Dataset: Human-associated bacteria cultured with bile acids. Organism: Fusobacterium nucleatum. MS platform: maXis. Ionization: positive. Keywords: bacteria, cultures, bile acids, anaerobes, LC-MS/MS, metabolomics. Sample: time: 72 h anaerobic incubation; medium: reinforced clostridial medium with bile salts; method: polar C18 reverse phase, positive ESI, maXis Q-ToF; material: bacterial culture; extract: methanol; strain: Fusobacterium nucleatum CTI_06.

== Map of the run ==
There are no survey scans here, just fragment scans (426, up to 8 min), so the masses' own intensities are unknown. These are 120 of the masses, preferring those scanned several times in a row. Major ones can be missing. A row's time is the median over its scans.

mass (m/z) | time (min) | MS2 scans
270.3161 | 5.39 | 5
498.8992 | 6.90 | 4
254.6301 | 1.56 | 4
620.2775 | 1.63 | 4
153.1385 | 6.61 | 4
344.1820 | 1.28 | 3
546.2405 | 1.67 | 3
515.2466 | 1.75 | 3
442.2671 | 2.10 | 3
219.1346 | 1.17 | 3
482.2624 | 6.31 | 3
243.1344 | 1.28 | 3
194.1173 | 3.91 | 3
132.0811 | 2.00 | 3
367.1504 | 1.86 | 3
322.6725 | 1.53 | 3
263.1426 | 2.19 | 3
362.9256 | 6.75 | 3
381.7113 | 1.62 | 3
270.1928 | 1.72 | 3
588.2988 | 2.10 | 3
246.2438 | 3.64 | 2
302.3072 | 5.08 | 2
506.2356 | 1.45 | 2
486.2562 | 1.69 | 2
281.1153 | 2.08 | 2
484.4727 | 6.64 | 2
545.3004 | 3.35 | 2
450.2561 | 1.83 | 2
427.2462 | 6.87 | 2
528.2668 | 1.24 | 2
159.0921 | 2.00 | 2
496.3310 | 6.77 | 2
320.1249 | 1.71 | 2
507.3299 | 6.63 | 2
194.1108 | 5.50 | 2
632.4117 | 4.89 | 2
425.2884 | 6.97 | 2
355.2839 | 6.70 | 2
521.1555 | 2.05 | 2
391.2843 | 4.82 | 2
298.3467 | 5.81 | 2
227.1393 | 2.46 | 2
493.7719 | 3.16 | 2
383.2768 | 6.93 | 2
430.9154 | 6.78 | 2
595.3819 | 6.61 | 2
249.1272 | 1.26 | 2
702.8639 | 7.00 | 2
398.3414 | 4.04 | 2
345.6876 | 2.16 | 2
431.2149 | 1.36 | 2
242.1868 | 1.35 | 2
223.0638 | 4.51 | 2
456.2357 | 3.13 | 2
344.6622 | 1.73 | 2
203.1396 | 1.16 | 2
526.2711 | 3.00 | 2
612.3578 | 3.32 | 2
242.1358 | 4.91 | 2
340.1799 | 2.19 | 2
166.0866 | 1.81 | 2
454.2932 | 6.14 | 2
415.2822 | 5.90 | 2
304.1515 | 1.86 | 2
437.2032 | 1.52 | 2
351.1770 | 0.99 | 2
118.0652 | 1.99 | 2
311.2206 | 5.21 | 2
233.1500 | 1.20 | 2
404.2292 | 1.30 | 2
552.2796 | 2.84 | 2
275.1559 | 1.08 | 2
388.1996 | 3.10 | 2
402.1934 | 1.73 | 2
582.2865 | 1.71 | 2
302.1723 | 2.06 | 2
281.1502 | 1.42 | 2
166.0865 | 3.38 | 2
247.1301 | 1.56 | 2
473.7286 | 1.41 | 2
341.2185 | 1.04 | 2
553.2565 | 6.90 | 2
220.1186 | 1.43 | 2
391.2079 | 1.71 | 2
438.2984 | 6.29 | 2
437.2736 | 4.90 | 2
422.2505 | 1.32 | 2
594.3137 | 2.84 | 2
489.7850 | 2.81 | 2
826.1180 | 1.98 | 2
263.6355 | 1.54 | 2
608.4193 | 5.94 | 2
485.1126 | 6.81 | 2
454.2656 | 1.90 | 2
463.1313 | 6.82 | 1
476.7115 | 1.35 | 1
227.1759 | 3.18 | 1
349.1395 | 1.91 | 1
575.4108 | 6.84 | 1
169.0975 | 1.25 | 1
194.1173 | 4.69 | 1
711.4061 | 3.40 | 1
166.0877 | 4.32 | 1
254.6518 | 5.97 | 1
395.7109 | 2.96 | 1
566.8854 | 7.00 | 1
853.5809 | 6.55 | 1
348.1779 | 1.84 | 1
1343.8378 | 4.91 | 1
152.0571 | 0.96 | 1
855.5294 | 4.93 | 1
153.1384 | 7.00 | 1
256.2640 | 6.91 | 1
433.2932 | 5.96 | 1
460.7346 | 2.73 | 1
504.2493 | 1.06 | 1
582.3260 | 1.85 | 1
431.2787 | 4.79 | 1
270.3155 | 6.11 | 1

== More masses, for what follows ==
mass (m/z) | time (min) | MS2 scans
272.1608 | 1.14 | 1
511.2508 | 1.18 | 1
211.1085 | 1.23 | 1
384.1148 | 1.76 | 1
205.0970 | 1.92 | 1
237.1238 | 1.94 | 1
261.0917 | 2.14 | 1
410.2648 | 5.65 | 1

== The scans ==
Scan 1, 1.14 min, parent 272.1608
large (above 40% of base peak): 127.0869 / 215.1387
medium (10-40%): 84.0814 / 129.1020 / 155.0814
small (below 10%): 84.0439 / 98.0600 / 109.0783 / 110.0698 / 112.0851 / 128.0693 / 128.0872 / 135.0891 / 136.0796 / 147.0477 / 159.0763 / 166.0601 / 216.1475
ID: Tentatively Gly-Pro-Val, CC(C)C(NC(=O)C1CCCN1C(=O)CN)C(=O)O or a related isomer (C12H21N3O4, [M+H]+).
Assigned peaks: m/z 84.0439 C4H6NO+; m/z 84.0814 C5H10N+; m/z 98.0600 C5H8NO+; m/z 127.0869 C6H11N2O+; m/z 129.1020 C6H13N2O+; m/z 155.0814 C7H11N2O2+; m/z 159.0763 C6H11N2O3+; m/z 215.1387 C10H19N2O3+ loss of C2H3NO

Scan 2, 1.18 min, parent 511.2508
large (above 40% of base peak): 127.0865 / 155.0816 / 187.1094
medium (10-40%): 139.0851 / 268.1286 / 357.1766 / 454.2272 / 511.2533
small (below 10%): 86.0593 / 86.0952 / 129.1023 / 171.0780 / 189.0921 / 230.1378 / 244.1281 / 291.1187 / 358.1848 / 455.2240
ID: Tentatively CC(NC(=O)C1CCCN1C(=O)CNC(=O)C1CC(O)CN1C(=O)C1CCCN1C(=O)CN)C(=O)O or a related isomer (C22H34N6O8, [M+H]+). Likely class: Polypeptides.
Assigned peaks: m/z 86.0593 C4H8NO+; m/z 127.0865 C6H11N2O+; m/z 129.1023 C6H13N2O+; m/z 139.0851 C5H9N5+•; m/z 155.0816 C7H11N2O2+; m/z 187.1094 C11H13N3+•; m/z 189.0921 C12H13O2+; m/z 230.1378 C11H20NO4+; m/z 244.1281 C10H18N3O4+; m/z 268.1286 C12H18N3O4+; m/z 357.1766 C15H25N4O6+; m/z 358.1848 C17H28NO7+; m/z 454.2272 C20H32N5O7+ loss of C2H3NO; m/z 455.2240 C19H31N6O7+ loss of C3H4O; m/z 511.2533 C22H35N6O8+ (precursor)

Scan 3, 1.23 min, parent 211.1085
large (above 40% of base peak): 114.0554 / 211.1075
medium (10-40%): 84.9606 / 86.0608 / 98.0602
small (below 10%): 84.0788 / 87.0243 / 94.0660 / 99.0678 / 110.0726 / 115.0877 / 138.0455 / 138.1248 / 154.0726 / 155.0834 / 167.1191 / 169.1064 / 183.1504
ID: Tentatively Cyclic-Pro-hyp, O=C1C2CC(O)CN2C(=O)C2CCCN12 or a related isomer (C10H14N2O3, [M+H]+). Likely class: Carboxylic acids and derivatives. A better scan would help confirm this.
Assigned peaks: m/z 86.0608 C4H8NO+; m/z 94.0660 C6H8N+; m/z 98.0602 C5H8NO+; m/z 114.0554 C5H8NO2+ loss of C5H7NO; m/z 211.1075 C10H15N2O3+ (precursor)

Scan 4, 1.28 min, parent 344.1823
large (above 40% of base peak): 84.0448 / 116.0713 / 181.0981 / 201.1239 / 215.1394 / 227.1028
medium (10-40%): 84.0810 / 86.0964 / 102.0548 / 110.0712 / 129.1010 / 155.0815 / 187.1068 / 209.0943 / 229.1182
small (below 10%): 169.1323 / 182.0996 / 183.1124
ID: Tentatively Glu-Pro-Val, CC(C)C(NC(=O)C1CCCN1C(=O)C(N)CCC(=O)O)C(=O)O or a related isomer (C15H25N3O6, [M+H]+).
Assigned peaks: m/z 84.0448 C4H6NO+; m/z 84.0810 C5H10N+; m/z 86.0964 C5H12N+; m/z 102.0548 C4H8NO2+; m/z 110.0712 C5H8N3+; m/z 116.0713 C5H10NO2+; m/z 155.0815 C7H11N2O2+; m/z 181.0981 C9H13N2O2+; m/z 183.1124 C9H15N2O2+; m/z 187.1068 C8H15N2O3+; m/z 201.1239 C9H17N2O3+; m/z 209.0943 C13H11N3+•; m/z 215.1394 C10H19N2O3+; m/z 227.1028 C10H15N2O4+; m/z 229.1182 C10H17N2O4+

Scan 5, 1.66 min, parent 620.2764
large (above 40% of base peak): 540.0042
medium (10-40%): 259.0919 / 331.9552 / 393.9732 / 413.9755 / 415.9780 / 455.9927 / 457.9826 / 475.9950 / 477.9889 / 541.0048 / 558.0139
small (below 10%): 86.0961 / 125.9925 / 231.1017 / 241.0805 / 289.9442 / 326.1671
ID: Ion C25H42N5O13+, likely [M+H]+ of C25H41N5O13; structure open. Much of the strong signal is not assigned to this ion.

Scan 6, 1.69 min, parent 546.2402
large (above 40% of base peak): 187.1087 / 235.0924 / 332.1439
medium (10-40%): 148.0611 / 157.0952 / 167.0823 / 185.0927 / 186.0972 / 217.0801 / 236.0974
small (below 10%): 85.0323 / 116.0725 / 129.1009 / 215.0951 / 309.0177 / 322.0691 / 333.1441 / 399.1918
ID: Ion C22H36N5O11+, likely [M+H]+ of C22H35N5O11; structure open. Likely class: Polypeptides.
Assigned peaks: m/z 167.0823 C8H11N2O2+; m/z 185.0927 C8H13N2O3+; m/z 187.1087 C8H15N2O3+; m/z 217.0801 C6H11N5O4+•; m/z 235.0924 C8H15N2O6+; m/z 332.1439 C13H22N3O7+; m/z 333.1441 C17H21N2O5+
Chance of each structure for C22H35N5O11 [M+H]+: CC(C)C(NC(=O)C(N)CC(=O)O)C(=O)N1CCCC1C(=O)NC(CO)C(=O)NC(CCC(=O)O)C(=O)O (in silico) (0.22); something else (0.78)

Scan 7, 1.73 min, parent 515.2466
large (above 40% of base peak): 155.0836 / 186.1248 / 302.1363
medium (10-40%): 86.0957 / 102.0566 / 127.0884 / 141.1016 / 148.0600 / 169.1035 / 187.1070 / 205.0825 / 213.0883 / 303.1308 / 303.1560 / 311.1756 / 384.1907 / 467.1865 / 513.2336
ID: Ion C21H35N6O9+, likely [M+H]+ of C21H34N6O9; structure open. Likely class: Carboxylic acids and derivatives. A better scan would help confirm this.
Assigned peaks: m/z 86.0957 C5H12N+; m/z 141.1016 C7H13N2O+; m/z 148.0600 C5H10NO4+; m/z 187.1070 C8H15N2O3+; m/z 213.0883 C10H9N6+; m/z 303.1308 C11H19N4O6+; m/z 311.1756 C19H23N2O2+; m/z 467.1865 C19H27N6O8+
Chance of each structure for C21H34N6O9 [M+H]+: CC(C)C(NC(=O)C(N)CC(N)=O)C(=O)N1CCCC1C(=O)NCC(=O)NC(CCC(=O)O)C(=O)O (in silico) (0.17); something else (0.83)

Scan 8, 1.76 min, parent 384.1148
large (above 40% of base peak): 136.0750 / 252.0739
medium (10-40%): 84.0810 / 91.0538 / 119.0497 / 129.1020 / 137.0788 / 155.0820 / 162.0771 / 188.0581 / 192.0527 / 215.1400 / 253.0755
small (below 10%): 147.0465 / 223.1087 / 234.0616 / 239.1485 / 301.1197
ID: Likely S-N6-succinyladenosine, O=C(O)CC(Nc1ncnc2c1ncn2C1OC(CO)C(O)C1O)C(=O)O (C14H17N5O8, [M+H]+). Likely class: Purine nucleosides.
Assigned peaks: m/z 84.0810 C5H10N+; m/z 91.0538 C7H7+; m/z 119.0497 C8H7O+; m/z 129.1020 C6H13N2O+; m/z 136.0750 C8H10NO+; m/z 155.0820 C7H11N2O2+; m/z 162.0771 C7H8N5+; m/z 188.0581 C10H8N2O2+•; m/z 223.1087 C11H15N2O3+
Chance of each structure for C14H17N5O8 [M+H]+: S-N6-succinyladenosine, O=C(O)CC(Nc1ncnc2c1ncn2C1OC(CO)C(O)C1O)C(=O)O (0.78); something else (0.22)

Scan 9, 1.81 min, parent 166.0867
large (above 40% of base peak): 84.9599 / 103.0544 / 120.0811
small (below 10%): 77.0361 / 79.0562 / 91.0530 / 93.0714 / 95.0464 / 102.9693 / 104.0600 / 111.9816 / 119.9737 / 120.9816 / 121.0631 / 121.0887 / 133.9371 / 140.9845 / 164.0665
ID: Likely Phenylalanine, NC(Cc1ccccc1)C(=O)O (C9H11NO2, [M+H]+). A better scan would help confirm this.
Assigned peaks: m/z 103.0544 C8H7+ loss of CH5NO2; m/z 120.0811 C8H10N+ phenylalanine immonium
Chance of each structure for C9H11NO2 [M+H]+: Phenylalanine, NC(Cc1ccccc1)C(=O)O (0.76); something else (0.24)

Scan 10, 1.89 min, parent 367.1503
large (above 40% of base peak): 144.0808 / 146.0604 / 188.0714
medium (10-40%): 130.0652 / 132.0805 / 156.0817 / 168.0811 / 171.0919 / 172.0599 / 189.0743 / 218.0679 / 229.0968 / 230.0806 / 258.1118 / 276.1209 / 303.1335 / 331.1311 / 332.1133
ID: Tentative: 1-beta-D-Glucopyranosyl-L-tryptophan (C17H22N2O7, [M+H]+), C1(O)C(CO)OC(n2cc(CC(N)C(=O)O)c3ccccc32)C(O)C1O, or a close isomer. Class: Nucleoside and nucleotide analogues.
Assigned peaks: m/z 130.0652 C9H8N+; m/z 132.0805 C9H10N+; m/z 144.0808 C10H10N+; m/z 146.0604 C9H8NO+; m/z 156.0817 C11H10N+; m/z 168.0811 C12H10N+; m/z 172.0599 C7H10NO4+; m/z 188.0714 C11H10NO2+; m/z 218.0679 C11H10N2O3+•; m/z 229.0968 C13H13N2O2+; m/z 230.0806 C13H12NO3+; m/z 258.1118 C15H16NO3+; m/z 303.1335 C16H19N2O4+ loss of CH2O2 + H2O; m/z 332.1133 C17H18NO6+ loss of H2O + NH3

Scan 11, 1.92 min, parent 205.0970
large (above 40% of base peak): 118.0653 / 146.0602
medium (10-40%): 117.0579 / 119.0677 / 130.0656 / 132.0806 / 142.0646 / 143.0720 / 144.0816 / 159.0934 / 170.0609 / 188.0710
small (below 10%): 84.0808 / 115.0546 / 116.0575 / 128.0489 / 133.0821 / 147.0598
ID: Neutral formula C11H12N2O2 ([M+H]+); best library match Tryptophan, SMILES NC(Cc1c[nH]c2ccccc12)C(=O)O. (Organoheterocyclic compounds / Indoles and derivatives).
Assigned peaks: m/z 115.0546 C9H7+ loss of C2H6N2O2; m/z 117.0579 C8H7N+•; m/z 118.0653 C8H8N+ (piece *c1c[nH]c2ccccc12); m/z 130.0656 C9H8N+ indolylmethyl (quinolinium); m/z 132.0806 C9H10N+ (piece *Cc1c[nH]c2ccccc12); m/z 142.0646 C10H8N+ loss of CH5NO2; m/z 143.0720 C10H9N+•; m/z 144.0816 C10H10N+ loss of CH3NO2; m/z 146.0602 C9H8NO+ loss of C2H5NO; m/z 170.0609 C11H8NO+ loss of H2O + NH3; m/z 188.0710 C11H10NO2+ loss of NH3

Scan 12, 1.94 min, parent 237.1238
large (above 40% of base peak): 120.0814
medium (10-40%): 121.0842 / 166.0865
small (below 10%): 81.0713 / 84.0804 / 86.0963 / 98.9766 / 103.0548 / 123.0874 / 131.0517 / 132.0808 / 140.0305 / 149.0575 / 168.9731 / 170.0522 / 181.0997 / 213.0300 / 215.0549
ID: Tentatively Ala-phe, CC(N)C(=O)NC(Cc1ccccc1)C(=O)O or a related isomer (C12H16N2O3, [M+H]+).
Assigned peaks: m/z 84.0804 C5H10N+; m/z 86.0963 C5H12N+; m/z 103.0548 C8H7+; m/z 120.0814 C8H10N+; m/z 166.0865 C9H12NO2+ loss of C3H5NO

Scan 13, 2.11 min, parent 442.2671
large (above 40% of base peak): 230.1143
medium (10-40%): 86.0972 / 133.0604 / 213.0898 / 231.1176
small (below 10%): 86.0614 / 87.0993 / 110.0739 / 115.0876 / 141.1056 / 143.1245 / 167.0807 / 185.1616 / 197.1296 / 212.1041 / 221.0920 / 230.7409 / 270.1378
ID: Ion C20H36N5O6+, likely [M+H]+ of C20H35N5O6; structure open.
Assigned peaks: m/z 86.0972 C5H12N+; m/z 133.0604 C4H9N2O3+; m/z 167.0807 C8H11N2O2+; m/z 197.1296 C10H17N2O2+; m/z 230.1143 C9H16N3O4+
Chance of each structure for C20H35N5O6 [M+H]+: CC(C)CC(N)C(=O)NC(C(=O)N1CCCC1C(=O)NC(CC(N)=O)C(=O)O)C(C)C (in silico) (0.09); CCC(C)C(N)C(=O)NC(C(=O)N1CCCC1C(=O)NC(CC(N)=O)C(=O)O)C(C)C (in silico) (0.06); something else (0.85)

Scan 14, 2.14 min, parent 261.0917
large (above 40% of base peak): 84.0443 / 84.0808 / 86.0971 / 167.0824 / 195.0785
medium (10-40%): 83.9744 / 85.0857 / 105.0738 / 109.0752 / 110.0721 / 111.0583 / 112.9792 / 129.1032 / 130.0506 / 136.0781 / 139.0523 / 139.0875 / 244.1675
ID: Tentatively PyroGlu-Met, CSCCC(NC(=O)C1CCC(=O)N1)C(=O)O or a related isomer (C10H16N2O4S, [M+H]+). A better scan would help confirm this.
Assigned peaks: m/z 84.0443 C4H6NO+; m/z 84.0808 C5H10N+; m/z 86.0971 C5H12N+; m/z 105.0738 C5H13S+; m/z 109.0752 C6H9N2+; m/z 129.1032 C6H13N2O+; m/z 130.0506 C5H8NO3+; m/z 136.0781 C5H14NOS+; m/z 139.0875 C7H11N2O+; m/z 167.0824 C8H11N2O2+ loss of C2H6O2S
Chance of each structure for C10H16N2O4S [M+H]+: PyroGlu-Met, CSCCC(NC(=O)C1CCC(=O)N1)C(=O)O (0.11); something else (0.89)

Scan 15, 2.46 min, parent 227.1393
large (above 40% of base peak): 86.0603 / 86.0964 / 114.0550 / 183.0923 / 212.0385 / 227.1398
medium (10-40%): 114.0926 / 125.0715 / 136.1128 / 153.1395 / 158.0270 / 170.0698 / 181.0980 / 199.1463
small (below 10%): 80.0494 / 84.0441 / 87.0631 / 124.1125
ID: [M+H]+ of C11H18N2O3; probably cyclo(L-Leu-L-4-Hyp), CC(C)CC1NC(=O)C2CC(O)CN2C1=O or a near isomer. Likely class: Carboxylic acids and derivatives.
Assigned peaks: m/z 80.0494 C5H6N+; m/z 84.0441 C4H6NO+; m/z 86.0603 C4H8NO+; m/z 86.0964 C5H12N+; m/z 114.0550 C5H8NO2+; m/z 124.1125 C8H14N+; m/z 125.0715 C6H9N2O+; m/z 136.1128 C9H14N+ loss of C2H5NO3; m/z 153.1395 C9H17N2+ loss of C2H2O3; m/z 181.0980 C9H13N2O2+ loss of C2H6O; m/z 227.1398 C11H19N2O3+ (precursor)
Chance of each structure for C11H18N2O3 [M+H]+: cyclo(L-Leu-L-4-Hyp), CC(C)CC1NC(=O)C2CC(O)CN2C1=O (0.26); CC(C)CC1NC(=O)C2C(O)CCN2C1=O (0.13); CCC(C)C1NC(=O)C2CC(O)CN2C1=O (0.05); something else (0.56)

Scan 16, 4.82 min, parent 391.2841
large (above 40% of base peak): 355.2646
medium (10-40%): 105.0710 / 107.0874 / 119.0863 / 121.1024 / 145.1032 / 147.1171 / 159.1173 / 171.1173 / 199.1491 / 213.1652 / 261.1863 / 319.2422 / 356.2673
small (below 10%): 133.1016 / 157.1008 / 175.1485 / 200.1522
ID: Level 2: cholic acid | C24H40O5 | [M+H-H2O]+ | CC(CCC(=O)O)C1CCC2C3C(O)CC4CC(O)CCC4(C)C3CC(O)C12C The isomer CC(CCC(=O)O)C1CCC2(O)C3C(O)CC4CC(O)CCC4(C)C3CCC12C fits about as well. (Lipids and lipid-like molecules / Steroids and steroid derivatives).
Assigned peaks: m/z 119.0863 C9H11+; m/z 133.1016 C10H13+; m/z 147.1171 C11H15+; m/z 157.1008 C12H13+; m/z 159.1173 C12H15+; m/z 171.1173 C13H15+; m/z 175.1485 C13H19+; m/z 199.1491 C15H19+; m/z 261.1863 C17H25O2+; m/z 319.2422 C24H31+; m/z 355.2646 C24H35O2+ loss of 2 H2O

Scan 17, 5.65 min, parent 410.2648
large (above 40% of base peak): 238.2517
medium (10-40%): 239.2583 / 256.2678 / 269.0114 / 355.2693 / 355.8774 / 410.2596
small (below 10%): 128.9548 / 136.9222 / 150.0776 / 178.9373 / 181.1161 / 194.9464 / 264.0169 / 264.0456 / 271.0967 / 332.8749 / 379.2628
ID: Probably LPE O-14:1, C19H40NO6P, as [M+H]+. A better scan would help confirm this.
Assigned peaks: m/z 238.2517 C16H32N+

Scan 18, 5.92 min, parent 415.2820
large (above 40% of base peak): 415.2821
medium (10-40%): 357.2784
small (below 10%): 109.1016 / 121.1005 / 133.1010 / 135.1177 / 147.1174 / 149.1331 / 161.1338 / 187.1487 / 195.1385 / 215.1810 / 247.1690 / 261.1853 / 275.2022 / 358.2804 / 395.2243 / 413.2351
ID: [M+Na]+ of C24H40O4: ChenoDeoxyCholic acid, CC(CCC(=O)O)C1CCC2C3C(O)CC4CC(O)CCC4(C)C3CCC12C, or an isomer much like it. Likely class: Steroids and steroid derivatives.
Assigned peaks: m/z 109.1016 C8H13+; m/z 121.1005 C9H13+; m/z 133.1010 C10H13+; m/z 135.1177 C10H15+; m/z 147.1174 C11H15+; m/z 149.1331 C11H17+; m/z 187.1487 C14H19+; m/z 195.1385 C12H19O2+; m/z 247.1690 C16H23O2+; m/z 261.1853 C17H25O2+; m/z 415.2821 C24H40NaO4+ (precursor)

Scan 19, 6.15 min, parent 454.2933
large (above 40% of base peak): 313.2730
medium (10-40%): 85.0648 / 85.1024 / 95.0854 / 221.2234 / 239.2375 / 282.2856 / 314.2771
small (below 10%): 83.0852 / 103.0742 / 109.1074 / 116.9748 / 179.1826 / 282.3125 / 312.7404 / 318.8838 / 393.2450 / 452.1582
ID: Lipid: LPE 16:0 (C21H44NO7P, [M+H]+). Branching and the place of the chain on the backbone are not determined.
Assigned peaks: m/z 83.0852 C6H11+; m/z 85.0648 C5H9O+; m/z 95.0854 C7H11+; m/z 239.2375 C16H31O+; m/z 313.2730 C19H37O3+

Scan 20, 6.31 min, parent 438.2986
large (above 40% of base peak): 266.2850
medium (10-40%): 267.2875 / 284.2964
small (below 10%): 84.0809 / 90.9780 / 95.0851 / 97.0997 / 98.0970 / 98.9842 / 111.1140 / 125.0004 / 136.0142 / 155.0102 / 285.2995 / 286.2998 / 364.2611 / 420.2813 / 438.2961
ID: C21H44NO6P, seen as [M+H]+: LPE O-16:1. (ether lysophosphatidylethanolamine).
Assigned peaks: m/z 84.0809 C5H10N+; m/z 95.0851 C7H11+; m/z 98.0970 C6H12N+; m/z 98.9842 H4O4P+; m/z 155.0102 C3H8O5P+; m/z 266.2850 C18H36N+; m/z 284.2964 C18H38NO+; m/z 364.2611 C18H39NO4P+ loss of C3H6O2; m/z 438.2961 C21H45NO6P+ (precursor)

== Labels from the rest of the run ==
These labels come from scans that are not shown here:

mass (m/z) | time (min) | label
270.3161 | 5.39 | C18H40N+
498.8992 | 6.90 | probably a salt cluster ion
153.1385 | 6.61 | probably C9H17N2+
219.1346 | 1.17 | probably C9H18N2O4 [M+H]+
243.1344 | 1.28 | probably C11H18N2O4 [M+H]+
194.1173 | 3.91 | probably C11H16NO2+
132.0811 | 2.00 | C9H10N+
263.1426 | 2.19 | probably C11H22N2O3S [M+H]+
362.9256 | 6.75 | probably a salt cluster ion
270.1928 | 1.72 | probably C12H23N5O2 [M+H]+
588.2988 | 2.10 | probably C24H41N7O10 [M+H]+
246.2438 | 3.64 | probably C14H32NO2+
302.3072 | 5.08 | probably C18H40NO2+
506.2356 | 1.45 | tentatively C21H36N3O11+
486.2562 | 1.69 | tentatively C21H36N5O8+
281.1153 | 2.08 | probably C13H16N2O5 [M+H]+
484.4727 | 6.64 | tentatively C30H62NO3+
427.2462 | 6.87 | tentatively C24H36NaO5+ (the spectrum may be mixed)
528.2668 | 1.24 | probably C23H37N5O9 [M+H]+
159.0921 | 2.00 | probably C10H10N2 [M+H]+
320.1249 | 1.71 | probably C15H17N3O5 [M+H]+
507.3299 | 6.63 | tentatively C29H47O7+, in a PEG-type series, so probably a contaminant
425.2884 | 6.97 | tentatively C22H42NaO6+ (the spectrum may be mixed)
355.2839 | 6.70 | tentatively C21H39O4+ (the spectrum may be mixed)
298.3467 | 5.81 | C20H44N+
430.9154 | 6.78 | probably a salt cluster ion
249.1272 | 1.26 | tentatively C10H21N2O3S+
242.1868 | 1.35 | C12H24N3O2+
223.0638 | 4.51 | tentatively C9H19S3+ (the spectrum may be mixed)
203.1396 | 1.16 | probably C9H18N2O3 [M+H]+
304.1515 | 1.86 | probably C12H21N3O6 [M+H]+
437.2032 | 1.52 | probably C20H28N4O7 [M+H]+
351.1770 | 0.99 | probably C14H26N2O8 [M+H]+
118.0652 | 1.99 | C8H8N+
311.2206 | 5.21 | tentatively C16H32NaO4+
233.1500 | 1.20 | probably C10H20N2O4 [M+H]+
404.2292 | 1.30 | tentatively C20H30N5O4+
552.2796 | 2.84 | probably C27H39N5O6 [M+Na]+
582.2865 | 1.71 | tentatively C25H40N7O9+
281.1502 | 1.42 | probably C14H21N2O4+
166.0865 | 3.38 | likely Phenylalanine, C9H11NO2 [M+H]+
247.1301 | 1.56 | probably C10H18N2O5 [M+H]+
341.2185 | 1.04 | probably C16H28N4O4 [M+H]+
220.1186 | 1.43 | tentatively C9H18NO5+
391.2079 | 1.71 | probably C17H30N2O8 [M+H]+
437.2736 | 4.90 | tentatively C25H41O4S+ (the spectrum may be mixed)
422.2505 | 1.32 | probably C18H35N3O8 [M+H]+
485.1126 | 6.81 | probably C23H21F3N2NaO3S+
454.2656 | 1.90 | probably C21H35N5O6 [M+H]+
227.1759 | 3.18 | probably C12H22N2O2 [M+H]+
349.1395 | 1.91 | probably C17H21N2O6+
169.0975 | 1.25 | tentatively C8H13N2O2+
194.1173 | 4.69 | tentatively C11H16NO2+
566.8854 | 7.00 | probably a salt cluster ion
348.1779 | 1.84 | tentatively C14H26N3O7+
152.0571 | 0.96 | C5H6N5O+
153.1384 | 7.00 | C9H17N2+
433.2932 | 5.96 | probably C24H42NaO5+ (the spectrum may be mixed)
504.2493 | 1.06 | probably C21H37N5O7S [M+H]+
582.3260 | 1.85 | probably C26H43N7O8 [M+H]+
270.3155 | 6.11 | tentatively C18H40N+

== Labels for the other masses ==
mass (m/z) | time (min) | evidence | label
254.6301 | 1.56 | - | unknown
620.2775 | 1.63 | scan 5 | probably C25H41N5O13 [M+H]+ (the spectrum may be mixed)
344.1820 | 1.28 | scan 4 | tentatively Glu-Pro-Val or an isomer, C15H25N3O6 [M+H]+
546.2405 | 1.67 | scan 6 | probably C22H35N5O11 [M+H]+
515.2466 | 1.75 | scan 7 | probably C21H34N6O9 [M+H]+
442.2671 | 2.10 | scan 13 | probably C20H35N5O6 [M+H]+
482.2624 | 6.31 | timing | probably [M+2Na-H]+ of the molecule that gives 438.2984 (putatively LPE O-16:1)
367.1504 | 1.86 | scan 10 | tentatively 1-beta-D-Glucopyranosyl-L-tryptophan or an isomer, C17H22N2O7 [M+H]+
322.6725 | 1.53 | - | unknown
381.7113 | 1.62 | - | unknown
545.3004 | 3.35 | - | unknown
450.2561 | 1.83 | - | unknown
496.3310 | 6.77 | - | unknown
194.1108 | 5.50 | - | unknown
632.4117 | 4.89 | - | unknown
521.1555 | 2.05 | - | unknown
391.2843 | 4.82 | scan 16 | putatively cholic acid or an isomer, C24H40O5 [M+H-H2O]+
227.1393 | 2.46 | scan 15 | likely cyclo(L-Leu-L-4-Hyp) or an isomer, C11H18N2O3 [M+H]+
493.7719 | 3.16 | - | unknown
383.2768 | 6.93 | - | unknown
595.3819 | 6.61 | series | probably a PEG-type polymer or detergent, in a series with steps of C2H4O
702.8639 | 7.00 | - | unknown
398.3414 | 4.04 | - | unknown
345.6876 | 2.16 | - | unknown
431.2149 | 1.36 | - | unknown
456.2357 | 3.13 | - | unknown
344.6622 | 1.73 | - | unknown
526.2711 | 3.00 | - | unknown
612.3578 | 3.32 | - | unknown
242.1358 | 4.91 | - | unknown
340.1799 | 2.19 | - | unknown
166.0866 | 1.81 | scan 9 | likely Phenylalanine, C9H11NO2 [M+H]+
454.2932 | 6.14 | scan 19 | LPE 16:0, C21H44NO7P [M+H]+
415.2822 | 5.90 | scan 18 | ChenoDeoxyCholic acid or an isomer, C24H40O4 [M+Na]+
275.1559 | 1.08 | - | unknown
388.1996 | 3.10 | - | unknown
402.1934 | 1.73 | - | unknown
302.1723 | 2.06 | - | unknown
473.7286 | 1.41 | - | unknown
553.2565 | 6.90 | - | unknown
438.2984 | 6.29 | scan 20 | putatively LPE O-16:1, C21H44NO6P [M+H]+
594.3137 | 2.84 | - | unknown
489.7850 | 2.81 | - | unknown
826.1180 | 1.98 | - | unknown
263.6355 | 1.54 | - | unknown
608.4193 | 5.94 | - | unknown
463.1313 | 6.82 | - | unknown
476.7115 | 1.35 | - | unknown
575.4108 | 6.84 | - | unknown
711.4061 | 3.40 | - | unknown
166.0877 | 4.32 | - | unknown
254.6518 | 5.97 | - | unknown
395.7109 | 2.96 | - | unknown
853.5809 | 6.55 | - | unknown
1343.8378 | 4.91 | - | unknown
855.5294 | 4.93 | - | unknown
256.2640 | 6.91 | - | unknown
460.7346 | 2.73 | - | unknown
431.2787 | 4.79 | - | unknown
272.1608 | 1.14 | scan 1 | tentatively Gly-Pro-Val or an isomer, C12H21N3O4 [M+H]+
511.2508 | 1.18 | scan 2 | tentatively CC(NC(=O)C1CCCN1C(=O)CNC(=O)C1CC(O)CN1C(=O)C1CCCN1C(=O)CN)C(=O)O or an isomer, C22H34N6O8 [M+H]+
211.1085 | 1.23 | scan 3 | tentatively Cyclic-Pro-hyp or an isomer, C10H14N2O3 [M+H]+
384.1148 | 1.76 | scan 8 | likely S-N6-succinyladenosine, C14H17N5O8 [M+H]+
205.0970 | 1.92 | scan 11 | putatively Tryptophan, C11H12N2O2 [M+H]+
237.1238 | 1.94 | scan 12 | tentatively Ala-phe or an isomer, C12H16N2O3 [M+H]+
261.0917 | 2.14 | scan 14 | tentatively PyroGlu-Met or an isomer, C10H16N2O4S [M+H]+
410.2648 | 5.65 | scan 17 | likely LPE O-14:1, C19H40NO6P [M+H]+

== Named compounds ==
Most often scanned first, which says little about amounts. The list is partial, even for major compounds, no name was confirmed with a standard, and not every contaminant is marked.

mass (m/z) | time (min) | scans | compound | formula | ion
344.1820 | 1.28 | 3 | tentatively Glu-Pro-Val or an isomer | C15H25N3O6 | [M+H]+
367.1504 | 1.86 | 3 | tentatively 1-beta-D-Glucopyranosyl-L-tryptophan or an isomer | C17H22N2O7 | [M+H]+
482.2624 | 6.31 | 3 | putatively LPE O-16:1 | C21H44NO6P | probably [M+2Na-H]+
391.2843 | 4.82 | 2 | putatively cholic acid or an isomer | C24H40O5 | [M+H-H2O]+
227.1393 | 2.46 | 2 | likely cyclo(L-Leu-L-4-Hyp) or an isomer | C11H18N2O3 | [M+H]+
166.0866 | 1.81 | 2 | likely Phenylalanine | C9H11NO2 | [M+H]+
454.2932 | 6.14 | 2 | LPE 16:0 | C21H44NO7P | [M+H]+
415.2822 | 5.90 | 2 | ChenoDeoxyCholic acid or an isomer | C24H40O4 | [M+Na]+
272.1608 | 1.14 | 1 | tentatively Gly-Pro-Val or an isomer | C12H21N3O4 | [M+H]+
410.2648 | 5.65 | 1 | likely LPE O-14:1 | C19H40NO6P | [M+H]+
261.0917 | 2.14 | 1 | tentatively PyroGlu-Met or an isomer | C10H16N2O4S | [M+H]+
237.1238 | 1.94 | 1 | tentatively Ala-phe or an isomer | C12H16N2O3 | [M+H]+
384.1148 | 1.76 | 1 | likely S-N6-succinyladenosine | C14H17N5O8 | [M+H]+
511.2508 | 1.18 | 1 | tentatively CC(NC(=O)C1CCCN1C(=O)CNC(=O)C1CC(O)CN1C(=O)C1CCCN1C(=O)CN)C(=O)O or an isomer | C22H34N6O8 | [M+H]+
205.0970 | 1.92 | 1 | putatively Tryptophan | C11H12N2O2 | [M+H]+
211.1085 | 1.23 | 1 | tentatively Cyclic-Pro-hyp or an isomer | C10H14N2O3 | [M+H]+